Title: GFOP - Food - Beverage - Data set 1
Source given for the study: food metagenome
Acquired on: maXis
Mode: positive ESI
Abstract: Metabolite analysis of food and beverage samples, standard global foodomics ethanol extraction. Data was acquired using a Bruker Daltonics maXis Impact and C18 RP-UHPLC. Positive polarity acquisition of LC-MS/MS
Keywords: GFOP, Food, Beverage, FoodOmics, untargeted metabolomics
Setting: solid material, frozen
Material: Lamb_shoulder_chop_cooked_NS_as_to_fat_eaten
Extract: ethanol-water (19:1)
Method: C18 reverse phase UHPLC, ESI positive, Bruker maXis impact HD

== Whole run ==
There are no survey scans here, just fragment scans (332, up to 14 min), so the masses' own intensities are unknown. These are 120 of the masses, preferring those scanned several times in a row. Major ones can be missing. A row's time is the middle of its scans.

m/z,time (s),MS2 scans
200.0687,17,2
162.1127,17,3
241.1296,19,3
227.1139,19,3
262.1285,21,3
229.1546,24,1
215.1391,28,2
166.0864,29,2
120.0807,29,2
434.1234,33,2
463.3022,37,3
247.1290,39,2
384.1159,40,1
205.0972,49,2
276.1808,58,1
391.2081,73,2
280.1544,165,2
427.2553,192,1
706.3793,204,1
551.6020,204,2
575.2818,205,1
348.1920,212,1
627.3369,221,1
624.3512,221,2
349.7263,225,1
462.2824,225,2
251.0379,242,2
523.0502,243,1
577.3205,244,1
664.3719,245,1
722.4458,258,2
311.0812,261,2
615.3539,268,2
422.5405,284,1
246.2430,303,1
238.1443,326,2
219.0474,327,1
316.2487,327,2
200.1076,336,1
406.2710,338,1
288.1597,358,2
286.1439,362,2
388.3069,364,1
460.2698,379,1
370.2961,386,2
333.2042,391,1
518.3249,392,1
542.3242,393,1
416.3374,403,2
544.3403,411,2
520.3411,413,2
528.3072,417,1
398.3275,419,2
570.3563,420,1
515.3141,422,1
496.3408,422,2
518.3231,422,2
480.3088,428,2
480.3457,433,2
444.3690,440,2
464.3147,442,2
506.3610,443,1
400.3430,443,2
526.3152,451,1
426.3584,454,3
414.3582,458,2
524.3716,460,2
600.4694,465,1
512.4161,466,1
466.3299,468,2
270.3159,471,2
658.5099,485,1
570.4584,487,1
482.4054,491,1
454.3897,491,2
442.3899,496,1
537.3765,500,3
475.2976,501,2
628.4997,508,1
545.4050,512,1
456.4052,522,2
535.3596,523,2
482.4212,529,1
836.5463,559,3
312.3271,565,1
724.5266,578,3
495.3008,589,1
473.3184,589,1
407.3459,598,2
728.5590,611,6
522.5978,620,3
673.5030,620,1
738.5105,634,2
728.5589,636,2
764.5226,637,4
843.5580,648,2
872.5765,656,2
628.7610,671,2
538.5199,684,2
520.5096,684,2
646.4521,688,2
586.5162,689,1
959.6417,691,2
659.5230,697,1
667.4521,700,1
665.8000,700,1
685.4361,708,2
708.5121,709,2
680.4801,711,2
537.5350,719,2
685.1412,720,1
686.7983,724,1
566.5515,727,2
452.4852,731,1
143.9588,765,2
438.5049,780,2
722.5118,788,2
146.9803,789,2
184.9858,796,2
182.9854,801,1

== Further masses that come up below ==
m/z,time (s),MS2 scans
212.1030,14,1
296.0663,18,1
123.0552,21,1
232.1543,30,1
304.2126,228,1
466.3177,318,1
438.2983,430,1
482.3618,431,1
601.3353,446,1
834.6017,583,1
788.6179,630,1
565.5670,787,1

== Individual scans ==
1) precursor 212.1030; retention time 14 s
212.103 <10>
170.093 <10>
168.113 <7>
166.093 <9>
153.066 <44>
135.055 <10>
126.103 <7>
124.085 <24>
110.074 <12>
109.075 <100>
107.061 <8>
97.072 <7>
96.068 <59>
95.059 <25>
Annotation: Likely N-Acetyl-3-methylhistidine, CC(=O)NC(Cc1cncn1C)C(=O)O (C9H13N3O3, [M+H]+).
Possible structures for C9H13N3O3 [M+H]+ (probability): N-Acetyl-3-methylhistidine, CC(=O)NC(Cc1cncn1C)C(=O)O, p=78%; N-Acetyl-1-methyl-histidine, CC(=O)NC(Cc1cn(C)cn1)C(=O)O, p=3%; not listed, p=19%
Peak formulas, by exact mass: 95.059 C5H7N2+ from *Cc1cncn1C; 107.061 C6H7N2+ (loss of C3H7NO3); 109.075 C6H9N2+ (loss of C3H5NO3); 126.103 C6H12N3+ (loss of C3H2O3); 135.055 C7H7N2O+ (loss of C2H7NO2); 153.066 C7H9N2O2+ from *C(Cc1cncn1C)C(=O)O; 168.113 C8H14N3O+ (loss of CO2); 170.093 C7H12N3O2+ (loss of C2H2O); 212.103 C9H14N3O3+ (precursor)

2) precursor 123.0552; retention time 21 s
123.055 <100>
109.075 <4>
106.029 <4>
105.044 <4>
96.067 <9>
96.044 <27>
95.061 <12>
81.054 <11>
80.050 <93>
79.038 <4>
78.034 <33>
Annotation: Likely Nicotinamide, NC(=O)c1cccnc1 (C6H6N2O, [M+H]+). Likely class: Pyridines and derivatives.
Possible structures for C6H6N2O [M+H]+ (probability): Nicotinamide, NC(=O)c1cccnc1, p=89%; not listed, p=11%
Peak formulas, by exact mass: 78.034 C5H4N+ (loss of CH3NO); 80.050 C5H6N+ (loss of HNCO); 95.061 C5H7N2+ (loss of CO); 96.044 C5H6NO+ (loss of HCN); 105.044 C6H5N2+ (loss of H2O); 123.055 C6H7N2O+ (precursor)

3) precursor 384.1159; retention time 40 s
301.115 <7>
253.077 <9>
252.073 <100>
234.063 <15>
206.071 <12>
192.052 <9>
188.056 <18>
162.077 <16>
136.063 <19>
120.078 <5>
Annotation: [M+H]+, C14H17N5O8, C(O)C1OC(n2cnc3c(NC(CC(=O)O)C(=O)O)ncnc32)C(O)C1O, S-N6-succinyladenosine [level 2].
Peak formulas, by exact mass: 136.063 C7H8N2O+•; 192.052 C7H6N5O2+ (loss of C7H12O6); 206.071 C13H8N3+; 234.063 C9H8N5O3+ (loss of C5H10O5); 252.073 C9H10N5O4+ from *n1cnc2c(NC(CC(=O)O)C(=O)O)ncnc21

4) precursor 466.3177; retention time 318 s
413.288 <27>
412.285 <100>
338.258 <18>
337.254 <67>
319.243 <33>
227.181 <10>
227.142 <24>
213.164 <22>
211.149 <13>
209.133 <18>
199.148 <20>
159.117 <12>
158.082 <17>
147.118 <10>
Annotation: Level 3: C26H43NO6 | [M+H]+ | glycocholic acid or isomer | C(=O)(CCC(C)C1CCC2C3C(O)CC4CC(O)CCC4(C)C3CC(O)C12C)NCC(=O)O Could also be glycohyocholic acid (CC(CCC(=O)NCC(=O)O)C1CCC2C3C(O)C(O)C4CC(O)CCC4(C)C3CCC12C).
Peak formulas, by exact mass: 147.118 C11H15+; 158.082 C7H12NO3+; 159.117 C12H15+; 199.148 C15H19+; 209.133 C16H17+; 211.149 C16H19+; 213.164 C16H21+; 319.243 C24H31+; 337.254 C24H33O+; 412.285 C26H38NO3+ (loss of 3 H2O)

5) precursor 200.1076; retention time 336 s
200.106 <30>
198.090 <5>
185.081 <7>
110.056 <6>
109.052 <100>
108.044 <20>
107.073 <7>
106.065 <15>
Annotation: [M+H]+ of C13H13NO; a weak lead is 3-(4-methylanilino)phenol, Cc1ccc(Nc2cccc(O)c2)cc1 or something close to it.
Peak formulas, by exact mass: 106.065 C7H8N+ (loss of C6H6O); 108.044 C6H6NO+ (loss of C7H8); 109.052 C6H7NO+•; 200.106 C13H14NO+ (precursor)

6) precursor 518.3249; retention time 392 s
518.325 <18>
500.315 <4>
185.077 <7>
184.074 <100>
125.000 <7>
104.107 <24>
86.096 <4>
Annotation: [M+H]+ of LPC 18:3, C26H48NO7P (rule-based lipid annotation). Double-bond position and branching are not determined.
Peak formulas, by exact mass: 86.096 C5H12N+; 104.107 C5H14NO+; 125.000 C2H6O4P+; 184.074 C5H15NO4P+; 518.325 C26H49NO7P+ (precursor)

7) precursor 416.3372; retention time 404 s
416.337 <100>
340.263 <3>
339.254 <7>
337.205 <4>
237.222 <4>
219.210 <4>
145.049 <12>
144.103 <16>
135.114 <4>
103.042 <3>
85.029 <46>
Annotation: Lipid: CAR 16:0;O (C23H45NO5, [M+H]+).
Peak formulas, by exact mass: 85.029 C4H5O2+; 144.103 C7H14NO2+; 219.210 C16H27+; 237.222 C16H29O+ (loss of C7H17NO4); 339.254 C20H35O4+; 416.337 C23H46NO5+ (precursor)

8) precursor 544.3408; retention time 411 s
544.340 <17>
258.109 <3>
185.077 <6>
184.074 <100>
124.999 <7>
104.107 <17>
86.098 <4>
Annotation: Lipid: LPC 20:4 (C28H50NO7P, [M+H]+). The chain is known only by its carbons and double bonds.
Peak formulas, by exact mass: 104.107 C5H14NO+; 124.999 C2H6O4P+; 184.074 C5H15NO4P+; 544.340 C28H51NO7P+ (precursor)

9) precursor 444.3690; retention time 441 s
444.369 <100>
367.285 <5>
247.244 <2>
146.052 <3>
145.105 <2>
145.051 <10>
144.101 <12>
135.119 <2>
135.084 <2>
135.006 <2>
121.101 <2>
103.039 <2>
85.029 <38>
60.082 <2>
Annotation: [M+H]+ of CAR 18:0;O, C25H49NO5 (rule-based lipid annotation). Only the carbons, unsaturation and extra oxygens of the chain are known.
Peak formulas, by exact mass: 85.029 C4H5O2+; 103.039 C4H7O3+; 121.101 C9H13+; 367.285 C22H39O4+; 444.369 C25H50NO5+ (precursor)

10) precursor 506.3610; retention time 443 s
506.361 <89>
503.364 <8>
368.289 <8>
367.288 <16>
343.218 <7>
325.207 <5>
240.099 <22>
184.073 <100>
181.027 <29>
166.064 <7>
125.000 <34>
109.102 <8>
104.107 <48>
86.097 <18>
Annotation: [M+H]+ of LPC O-18:2, C26H52NO6P.
Peak formulas, by exact mass: 86.097 C5H12N+; 104.107 C5H14NO+; 125.000 C2H6O4P+; 166.064 C5H13NO3P+; 181.027 C5H10O5P+; 184.073 C5H15NO4P+; 240.099 C8H19NO5P+; 367.288 C25H37NO+•; 506.361 C26H53NO6P+ (precursor)

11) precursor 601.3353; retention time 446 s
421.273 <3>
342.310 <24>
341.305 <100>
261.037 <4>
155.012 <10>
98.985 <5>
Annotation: Probably LPI 18:0, C27H53O12P, as [M+H]+.
Peak formulas, by exact mass: 98.985 H4O4P+; 261.037 C6H14O9P+; 341.305 C21H41O3+

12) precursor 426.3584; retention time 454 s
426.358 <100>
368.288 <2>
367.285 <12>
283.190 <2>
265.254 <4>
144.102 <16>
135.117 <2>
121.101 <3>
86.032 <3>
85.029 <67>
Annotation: CAR 18:1, C25H47NO4, [M+H]+ (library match).
Peak formulas, by exact mass: 85.029 C4H5O2+; 135.117 C10H15+; 144.102 C7H14NO2+; 265.254 C18H33O+ (loss of C7H15NO3); 283.190 C16H27O4+ (loss of C9H21N); 367.285 C22H39O4+ (loss of C3H9N); 426.358 C25H48NO4+ (precursor)

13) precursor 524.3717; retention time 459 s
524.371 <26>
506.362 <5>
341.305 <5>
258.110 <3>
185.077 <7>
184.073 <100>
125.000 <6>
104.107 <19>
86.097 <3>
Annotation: lysophosphatidylcholine; LPC 18:0; C26H54NO7P; [M+H]+. The spectrum gives chain length, not branching or attachment site.
Peak formulas, by exact mass: 104.107 C5H14NO+; 125.000 C2H6O4P+; 184.073 C5H15NO4P+; 341.305 C21H41O3+ (loss of C5H14NO4P); 506.362 C26H53NO6P+ (loss of H2O); 524.371 C26H55NO7P+ (precursor)

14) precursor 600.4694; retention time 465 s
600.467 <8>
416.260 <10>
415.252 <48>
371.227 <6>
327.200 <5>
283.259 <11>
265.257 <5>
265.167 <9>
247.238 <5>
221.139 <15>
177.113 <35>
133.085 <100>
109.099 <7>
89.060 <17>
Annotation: Likely Polidocanol, CCCCCCCCCCCCOCCOCCOCCOCCOCCOCCOCCOCCOCCO or a close isomer (C30H62O10, [M+NH4]+). Likely class: Organooxygen compounds.
Peak formulas, by exact mass: 89.060 C4H9O2+; 133.085 C6H13O3+; 177.113 C8H17O4+; 221.139 C10H21O5+; 371.227 C16H35O9+; 600.467 C30H66NO10+ (precursor)

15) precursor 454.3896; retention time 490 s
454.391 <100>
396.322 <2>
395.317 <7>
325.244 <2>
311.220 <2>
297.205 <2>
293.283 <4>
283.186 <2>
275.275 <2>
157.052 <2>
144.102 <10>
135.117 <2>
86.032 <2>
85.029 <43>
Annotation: Level 3: CAR 20:1 | C27H51NO4 | [M+H]+.
Peak formulas, by exact mass: 85.029 C4H5O2+; 144.102 C7H14NO2+; 275.275 C20H35+ (loss of C7H17NO4); 293.283 C20H37O+ (loss of C7H15NO3); 297.205 C17H29O4+ (loss of C10H23N); 395.317 C24H43O4+ (loss of C3H9N); 454.391 C27H52NO4+ (precursor)

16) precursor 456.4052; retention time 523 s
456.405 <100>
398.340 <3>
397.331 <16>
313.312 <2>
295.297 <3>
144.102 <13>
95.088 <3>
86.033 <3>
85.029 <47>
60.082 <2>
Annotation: acylcarnitine; CAR 20:0; C27H53NO4; [M+H]+. Branching and the place of the chain on the backbone are not determined.
Peak formulas, by exact mass: 85.029 C4H5O2+; 144.102 C7H14NO2+; 397.331 C24H45O4+ (loss of C3H9N); 456.405 C27H54NO4+ (precursor)

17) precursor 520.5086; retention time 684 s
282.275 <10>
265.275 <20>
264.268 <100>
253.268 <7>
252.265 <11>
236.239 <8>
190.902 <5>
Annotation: Fragments are those of a ceramide. Mass fits Cer 18:1;O2/16:0, C34H67NO3, as [M+H-H2O]+. Double-bond positions are not determined.
Peak formulas, by exact mass: 236.239 C16H30N+; 264.268 C18H34N+

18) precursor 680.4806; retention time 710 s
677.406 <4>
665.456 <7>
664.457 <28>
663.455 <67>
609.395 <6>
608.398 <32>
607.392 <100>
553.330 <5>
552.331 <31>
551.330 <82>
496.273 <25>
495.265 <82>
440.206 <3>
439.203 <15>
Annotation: Likely Tris(2,4-di-tert-butylphenyl)phosphate, CC(C)(C)c1ccc(OP(=O)(Oc2ccc(C(C)(C)C)cc2C(C)(C)C)Oc2ccc(C(C)(C)C)cc2C(C)(C)C)c(C(C)(C)C)c1 (C42H63O4P, [M+NH4]+).
Possible structures for C42H63O4P [M+NH4]+ (probability): Tris(2,4-di-tert-butylphenyl)phosphate, CC(C)(C)c1ccc(OP(=O)(Oc2ccc(C(C)(C)C)cc2C(C)(C)C)Oc2ccc(C(C)(C)C)cc2C(C)(C)C)c(C(C)(C)C)c1, p=80%; not listed, p=20%
Peak formulas, by exact mass: 439.203 C26H32O4P+; 495.265 C30H40O4P+ (loss of C12H27N); 496.273 C30H41O4P+•; 551.330 C34H48O4P+ (loss of C8H19N); 607.392 C38H56O4P+ (loss of C4H11N); 663.455 C42H64O4P+ (loss of NH3)

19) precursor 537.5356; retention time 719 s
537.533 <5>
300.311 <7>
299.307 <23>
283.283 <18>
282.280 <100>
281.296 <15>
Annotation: [M+H]+ of C34H68N2O2; a weak lead is N-[2-(hexadecanoylamino)ethyl]hexadecanamide, CCCCCCCCCCCCCCCC(=O)NCCNC(=O)CCCCCCCCCCCCCCC or something close to it.
Peak formulas, by exact mass: 281.296 C18H37N2+; 282.280 C18H36NO+; 299.307 C18H39N2O+; 537.533 C34H69N2O2+ (precursor)

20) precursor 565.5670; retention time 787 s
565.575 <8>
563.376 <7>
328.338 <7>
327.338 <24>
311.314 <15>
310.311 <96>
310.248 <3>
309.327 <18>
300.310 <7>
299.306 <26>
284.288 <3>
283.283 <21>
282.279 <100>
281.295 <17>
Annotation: [M+H]+ of C36H72N2O2; a weak lead is N-[2-(hexadecanoylamino)ethyl]octadecanamide, CCCCCCCCCCCCCCCCCC(=O)NCCNC(=O)CCCCCCCCCCCCCCC or something close to it.
Peak formulas, by exact mass: 281.295 C18H37N2+; 282.279 C18H36NO+; 299.306 C18H39N2O+; 309.327 C20H41N2+; 310.311 C20H40NO+; 327.338 C20H43N2O+

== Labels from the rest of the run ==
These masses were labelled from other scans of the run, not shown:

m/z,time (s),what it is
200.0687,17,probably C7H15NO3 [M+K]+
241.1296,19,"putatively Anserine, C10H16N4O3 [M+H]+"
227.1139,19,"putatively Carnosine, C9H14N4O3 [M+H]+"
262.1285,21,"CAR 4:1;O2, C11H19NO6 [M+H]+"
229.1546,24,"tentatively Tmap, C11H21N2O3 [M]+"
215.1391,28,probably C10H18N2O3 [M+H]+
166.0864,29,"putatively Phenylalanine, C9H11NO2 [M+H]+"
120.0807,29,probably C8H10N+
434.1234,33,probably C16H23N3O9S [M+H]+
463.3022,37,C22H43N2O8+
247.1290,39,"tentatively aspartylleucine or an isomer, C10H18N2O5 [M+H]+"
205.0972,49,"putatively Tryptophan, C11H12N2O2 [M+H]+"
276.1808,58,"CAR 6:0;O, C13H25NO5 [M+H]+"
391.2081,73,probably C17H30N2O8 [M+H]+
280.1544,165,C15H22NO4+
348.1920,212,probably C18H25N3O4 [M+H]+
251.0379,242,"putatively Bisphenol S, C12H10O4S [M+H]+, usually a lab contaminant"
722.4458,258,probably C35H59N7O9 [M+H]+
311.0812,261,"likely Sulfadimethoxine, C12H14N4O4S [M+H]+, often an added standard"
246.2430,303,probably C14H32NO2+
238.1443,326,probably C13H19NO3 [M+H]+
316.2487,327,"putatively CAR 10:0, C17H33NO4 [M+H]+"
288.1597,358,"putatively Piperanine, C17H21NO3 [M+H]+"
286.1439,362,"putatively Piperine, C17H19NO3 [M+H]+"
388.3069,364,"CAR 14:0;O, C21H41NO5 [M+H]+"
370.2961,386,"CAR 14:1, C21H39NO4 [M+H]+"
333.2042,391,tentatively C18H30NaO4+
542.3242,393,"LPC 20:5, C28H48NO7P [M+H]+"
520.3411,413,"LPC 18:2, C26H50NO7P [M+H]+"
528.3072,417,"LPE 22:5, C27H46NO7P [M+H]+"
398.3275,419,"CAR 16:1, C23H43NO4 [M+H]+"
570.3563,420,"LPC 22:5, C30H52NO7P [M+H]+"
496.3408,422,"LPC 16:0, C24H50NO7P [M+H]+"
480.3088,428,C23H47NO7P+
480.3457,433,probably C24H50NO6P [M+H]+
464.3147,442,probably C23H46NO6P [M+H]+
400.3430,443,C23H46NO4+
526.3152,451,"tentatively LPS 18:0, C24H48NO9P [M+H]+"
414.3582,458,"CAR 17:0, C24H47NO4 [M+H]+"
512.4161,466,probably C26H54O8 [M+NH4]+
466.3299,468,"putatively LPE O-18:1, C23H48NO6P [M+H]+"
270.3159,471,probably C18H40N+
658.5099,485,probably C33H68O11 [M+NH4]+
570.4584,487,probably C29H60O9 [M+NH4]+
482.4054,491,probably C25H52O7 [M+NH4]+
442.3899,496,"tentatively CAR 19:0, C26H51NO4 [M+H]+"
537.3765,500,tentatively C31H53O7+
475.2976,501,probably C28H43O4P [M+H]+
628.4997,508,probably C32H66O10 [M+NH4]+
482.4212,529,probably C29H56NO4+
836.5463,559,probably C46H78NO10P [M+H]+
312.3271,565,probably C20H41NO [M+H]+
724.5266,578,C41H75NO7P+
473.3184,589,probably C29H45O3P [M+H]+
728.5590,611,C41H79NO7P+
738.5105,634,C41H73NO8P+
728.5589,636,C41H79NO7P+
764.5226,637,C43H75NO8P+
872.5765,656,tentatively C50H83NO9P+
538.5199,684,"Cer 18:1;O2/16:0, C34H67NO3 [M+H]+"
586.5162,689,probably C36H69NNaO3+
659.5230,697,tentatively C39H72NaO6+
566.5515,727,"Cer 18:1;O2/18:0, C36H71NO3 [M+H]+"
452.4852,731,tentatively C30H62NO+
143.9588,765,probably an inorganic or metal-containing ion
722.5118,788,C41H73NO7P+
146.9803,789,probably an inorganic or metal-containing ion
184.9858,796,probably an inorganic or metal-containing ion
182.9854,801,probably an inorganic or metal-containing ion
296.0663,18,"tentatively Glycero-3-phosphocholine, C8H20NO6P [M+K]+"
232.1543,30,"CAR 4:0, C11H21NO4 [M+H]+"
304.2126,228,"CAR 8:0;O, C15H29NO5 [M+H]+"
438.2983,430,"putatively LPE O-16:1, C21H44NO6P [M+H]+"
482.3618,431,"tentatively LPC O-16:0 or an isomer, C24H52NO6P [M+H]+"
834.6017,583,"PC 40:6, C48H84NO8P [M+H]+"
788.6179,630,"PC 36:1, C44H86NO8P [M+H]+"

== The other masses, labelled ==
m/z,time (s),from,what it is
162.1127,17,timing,probably [M+H]+ of the molecule that gives 200.0687 (C7H15NO3)
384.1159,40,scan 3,"putatively S-N6-succinyladenosine, C14H17N5O8 [M+H]+"
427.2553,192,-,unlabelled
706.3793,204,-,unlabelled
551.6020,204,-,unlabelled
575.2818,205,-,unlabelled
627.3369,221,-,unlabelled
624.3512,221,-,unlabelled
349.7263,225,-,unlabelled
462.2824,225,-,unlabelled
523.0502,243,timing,"probably [2M+Na]+ of the molecule that gives 251.0379 (putatively Bisphenol S), usually a lab contaminant"
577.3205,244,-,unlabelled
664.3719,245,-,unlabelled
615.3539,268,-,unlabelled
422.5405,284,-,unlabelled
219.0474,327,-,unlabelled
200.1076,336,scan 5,"tentatively 3-(4-methylanilino)phenol or an isomer, C13H13NO [M+H]+"
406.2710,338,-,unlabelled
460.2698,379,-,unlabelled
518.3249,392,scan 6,"LPC 18:3, C26H48NO7P [M+H]+"
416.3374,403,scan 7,"CAR 16:0;O, C23H45NO5 [M+H]+"
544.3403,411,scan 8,"LPC 20:4, C28H50NO7P [M+H]+"
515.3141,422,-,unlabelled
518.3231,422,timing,probably [M+Na]+ of the molecule that gives 496.3408 (LPC 16:0)
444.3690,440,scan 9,"CAR 18:0;O, C25H49NO5 [M+H]+"
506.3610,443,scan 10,"LPC O-18:2, C26H52NO6P [M+H]+"
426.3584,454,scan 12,"putatively CAR 18:1, C25H47NO4 [M+H]+"
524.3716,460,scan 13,"LPC 18:0, C26H54NO7P [M+H]+"
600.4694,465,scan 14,"likely Polidocanol or an isomer, C30H62O10 [M+NH4]+, usually a lab contaminant"
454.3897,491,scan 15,"CAR 20:1, C27H51NO4 [M+H]+"
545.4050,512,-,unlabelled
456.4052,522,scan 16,"CAR 20:0, C27H53NO4 [M+H]+"
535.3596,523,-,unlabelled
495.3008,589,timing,probably [M+Na]+ of the molecule that gives 473.3184 (C29H45O3P)
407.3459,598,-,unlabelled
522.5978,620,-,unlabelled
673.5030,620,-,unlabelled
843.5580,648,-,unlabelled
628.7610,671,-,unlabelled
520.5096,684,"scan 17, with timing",probably [M+H-H2O]+ of the molecule that gives 538.5199 (Cer 18:1;O2/16:0)
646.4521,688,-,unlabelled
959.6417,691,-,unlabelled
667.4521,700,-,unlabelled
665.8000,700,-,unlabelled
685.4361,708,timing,"probably [M+Na]+ of the molecule that gives 680.4801 (likely Tris(2,4-di-tert-butylphenyl)phosphate), usually a lab contaminant"
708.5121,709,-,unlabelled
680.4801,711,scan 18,"likely Tris(2,4-di-tert-butylphenyl)phosphate, C42H63O4P [M+NH4]+, usually a lab contaminant"
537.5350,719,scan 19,"tentatively N-[2-(hexadecanoylamino)ethyl]hexadecanamide or an isomer, C34H68N2O2 [M+H]+, usually a lab contaminant"
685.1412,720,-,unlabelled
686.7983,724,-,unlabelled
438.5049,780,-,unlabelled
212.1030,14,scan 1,"likely N-Acetyl-3-methylhistidine, C9H13N3O3 [M+H]+"
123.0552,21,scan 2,"likely Nicotinamide, C6H6N2O [M+H]+"
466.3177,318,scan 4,"tentatively glycocholic acid or an isomer, C26H43NO6 [M+H]+"
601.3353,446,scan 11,"likely LPI 18:0, C27H53O12P [M+H]+"
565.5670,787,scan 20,"tentatively N-[2-(hexadecanoylamino)ethyl]octadecanamide or an isomer, C36H72N2O2 [M+H]+, usually a lab contaminant"

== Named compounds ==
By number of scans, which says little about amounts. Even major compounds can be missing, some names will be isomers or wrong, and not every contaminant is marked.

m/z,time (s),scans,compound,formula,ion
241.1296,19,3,putatively Anserine,C10H16N4O3,[M+H]+
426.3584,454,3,putatively CAR 18:1,C25H47NO4,[M+H]+
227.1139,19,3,putatively Carnosine,C9H14N4O3,[M+H]+
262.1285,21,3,CAR 4:1;O2,C11H19NO6,[M+H]+
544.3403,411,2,LPC 20:4,C28H50NO7P,[M+H]+
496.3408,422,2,LPC 16:0,C24H50NO7P,[M+H]+
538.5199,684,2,Cer 18:1;O2/16:0,C34H67NO3,[M+H]+
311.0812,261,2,"likely Sulfadimethoxine, often an added standard",C12H14N4O4S,[M+H]+
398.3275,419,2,CAR 16:1,C23H43NO4,[M+H]+
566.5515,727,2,Cer 18:1;O2/18:0,C36H71NO3,[M+H]+
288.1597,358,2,putatively Piperanine,C17H21NO3,[M+H]+
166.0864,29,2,putatively Phenylalanine,C9H11NO2,[M+H]+
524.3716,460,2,LPC 18:0,C26H54NO7P,[M+H]+
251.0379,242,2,"putatively Bisphenol S, usually a lab contaminant",C12H10O4S,[M+H]+
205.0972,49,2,putatively Tryptophan,C11H12N2O2,[M+H]+
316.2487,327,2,putatively CAR 10:0,C17H33NO4,[M+H]+
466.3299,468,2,putatively LPE O-18:1,C23H48NO6P,[M+H]+
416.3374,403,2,CAR 16:0;O,C23H45NO5,[M+H]+
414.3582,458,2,CAR 17:0,C24H47NO4,[M+H]+
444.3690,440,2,CAR 18:0;O,C25H49NO5,[M+H]+
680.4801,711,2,"likely Tris(2,4-di-tert-butylphenyl)phosphate, usually a lab contaminant",C42H63O4P,[M+NH4]+
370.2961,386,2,CAR 14:1,C21H39NO4,[M+H]+
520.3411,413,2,LPC 18:2,C26H50NO7P,[M+H]+
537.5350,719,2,"tentatively N-[2-(hexadecanoylamino)ethyl]hexadecanamide or an isomer, usually a lab contaminant",C34H68N2O2,[M+H]+
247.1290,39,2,tentatively aspartylleucine or an isomer,C10H18N2O5,[M+H]+
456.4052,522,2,CAR 20:0,C27H53NO4,[M+H]+
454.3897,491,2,CAR 20:1,C27H51NO4,[M+H]+
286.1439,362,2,putatively Piperine,C17H19NO3,[M+H]+
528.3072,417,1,LPE 22:5,C27H46NO7P,[M+H]+
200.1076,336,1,tentatively 3-(4-methylanilino)phenol or an isomer,C13H13NO,[M+H]+
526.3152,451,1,tentatively LPS 18:0,C24H48NO9P,[M+H]+
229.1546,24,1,tentatively Tmap,C11H21N2O3,[M]+
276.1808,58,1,CAR 6:0;O,C13H25NO5,[M+H]+
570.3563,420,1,LPC 22:5,C30H52NO7P,[M+H]+
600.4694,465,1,"likely Polidocanol or an isomer, usually a lab contaminant",C30H62O10,[M+NH4]+
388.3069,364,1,CAR 14:0;O,C21H41NO5,[M+H]+
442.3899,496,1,tentatively CAR 19:0,C26H51NO4,[M+H]+
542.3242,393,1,LPC 20:5,C28H48NO7P,[M+H]+
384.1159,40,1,putatively S-N6-succinyladenosine,C14H17N5O8,[M+H]+
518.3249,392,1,LPC 18:3,C26H48NO7P,[M+H]+
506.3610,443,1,LPC O-18:2,C26H52NO6P,[M+H]+
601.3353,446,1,likely LPI 18:0,C27H53O12P,[M+H]+
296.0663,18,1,tentatively Glycero-3-phosphocholine,C8H20NO6P,[M+K]+
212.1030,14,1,likely N-Acetyl-3-methylhistidine,C9H13N3O3,[M+H]+
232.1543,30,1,CAR 4:0,C11H21NO4,[M+H]+
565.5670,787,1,"tentatively N-[2-(hexadecanoylamino)ethyl]octadecanamide or an isomer, usually a lab contaminant",C36H72N2O2,[M+H]+
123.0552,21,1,likely Nicotinamide,C6H6N2O,[M+H]+
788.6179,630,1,PC 36:1,C44H86NO8P,[M+H]+
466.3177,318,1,tentatively glycocholic acid or an isomer,C26H43NO6,[M+H]+
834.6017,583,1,PC 40:6,C48H84NO8P,[M+H]+
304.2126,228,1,CAR 8:0;O,C15H29NO5,[M+H]+
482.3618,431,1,tentatively LPC O-16:0 or an isomer,C24H52NO6P,[M+H]+
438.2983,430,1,putatively LPE O-16:1,C21H44NO6P,[M+H]+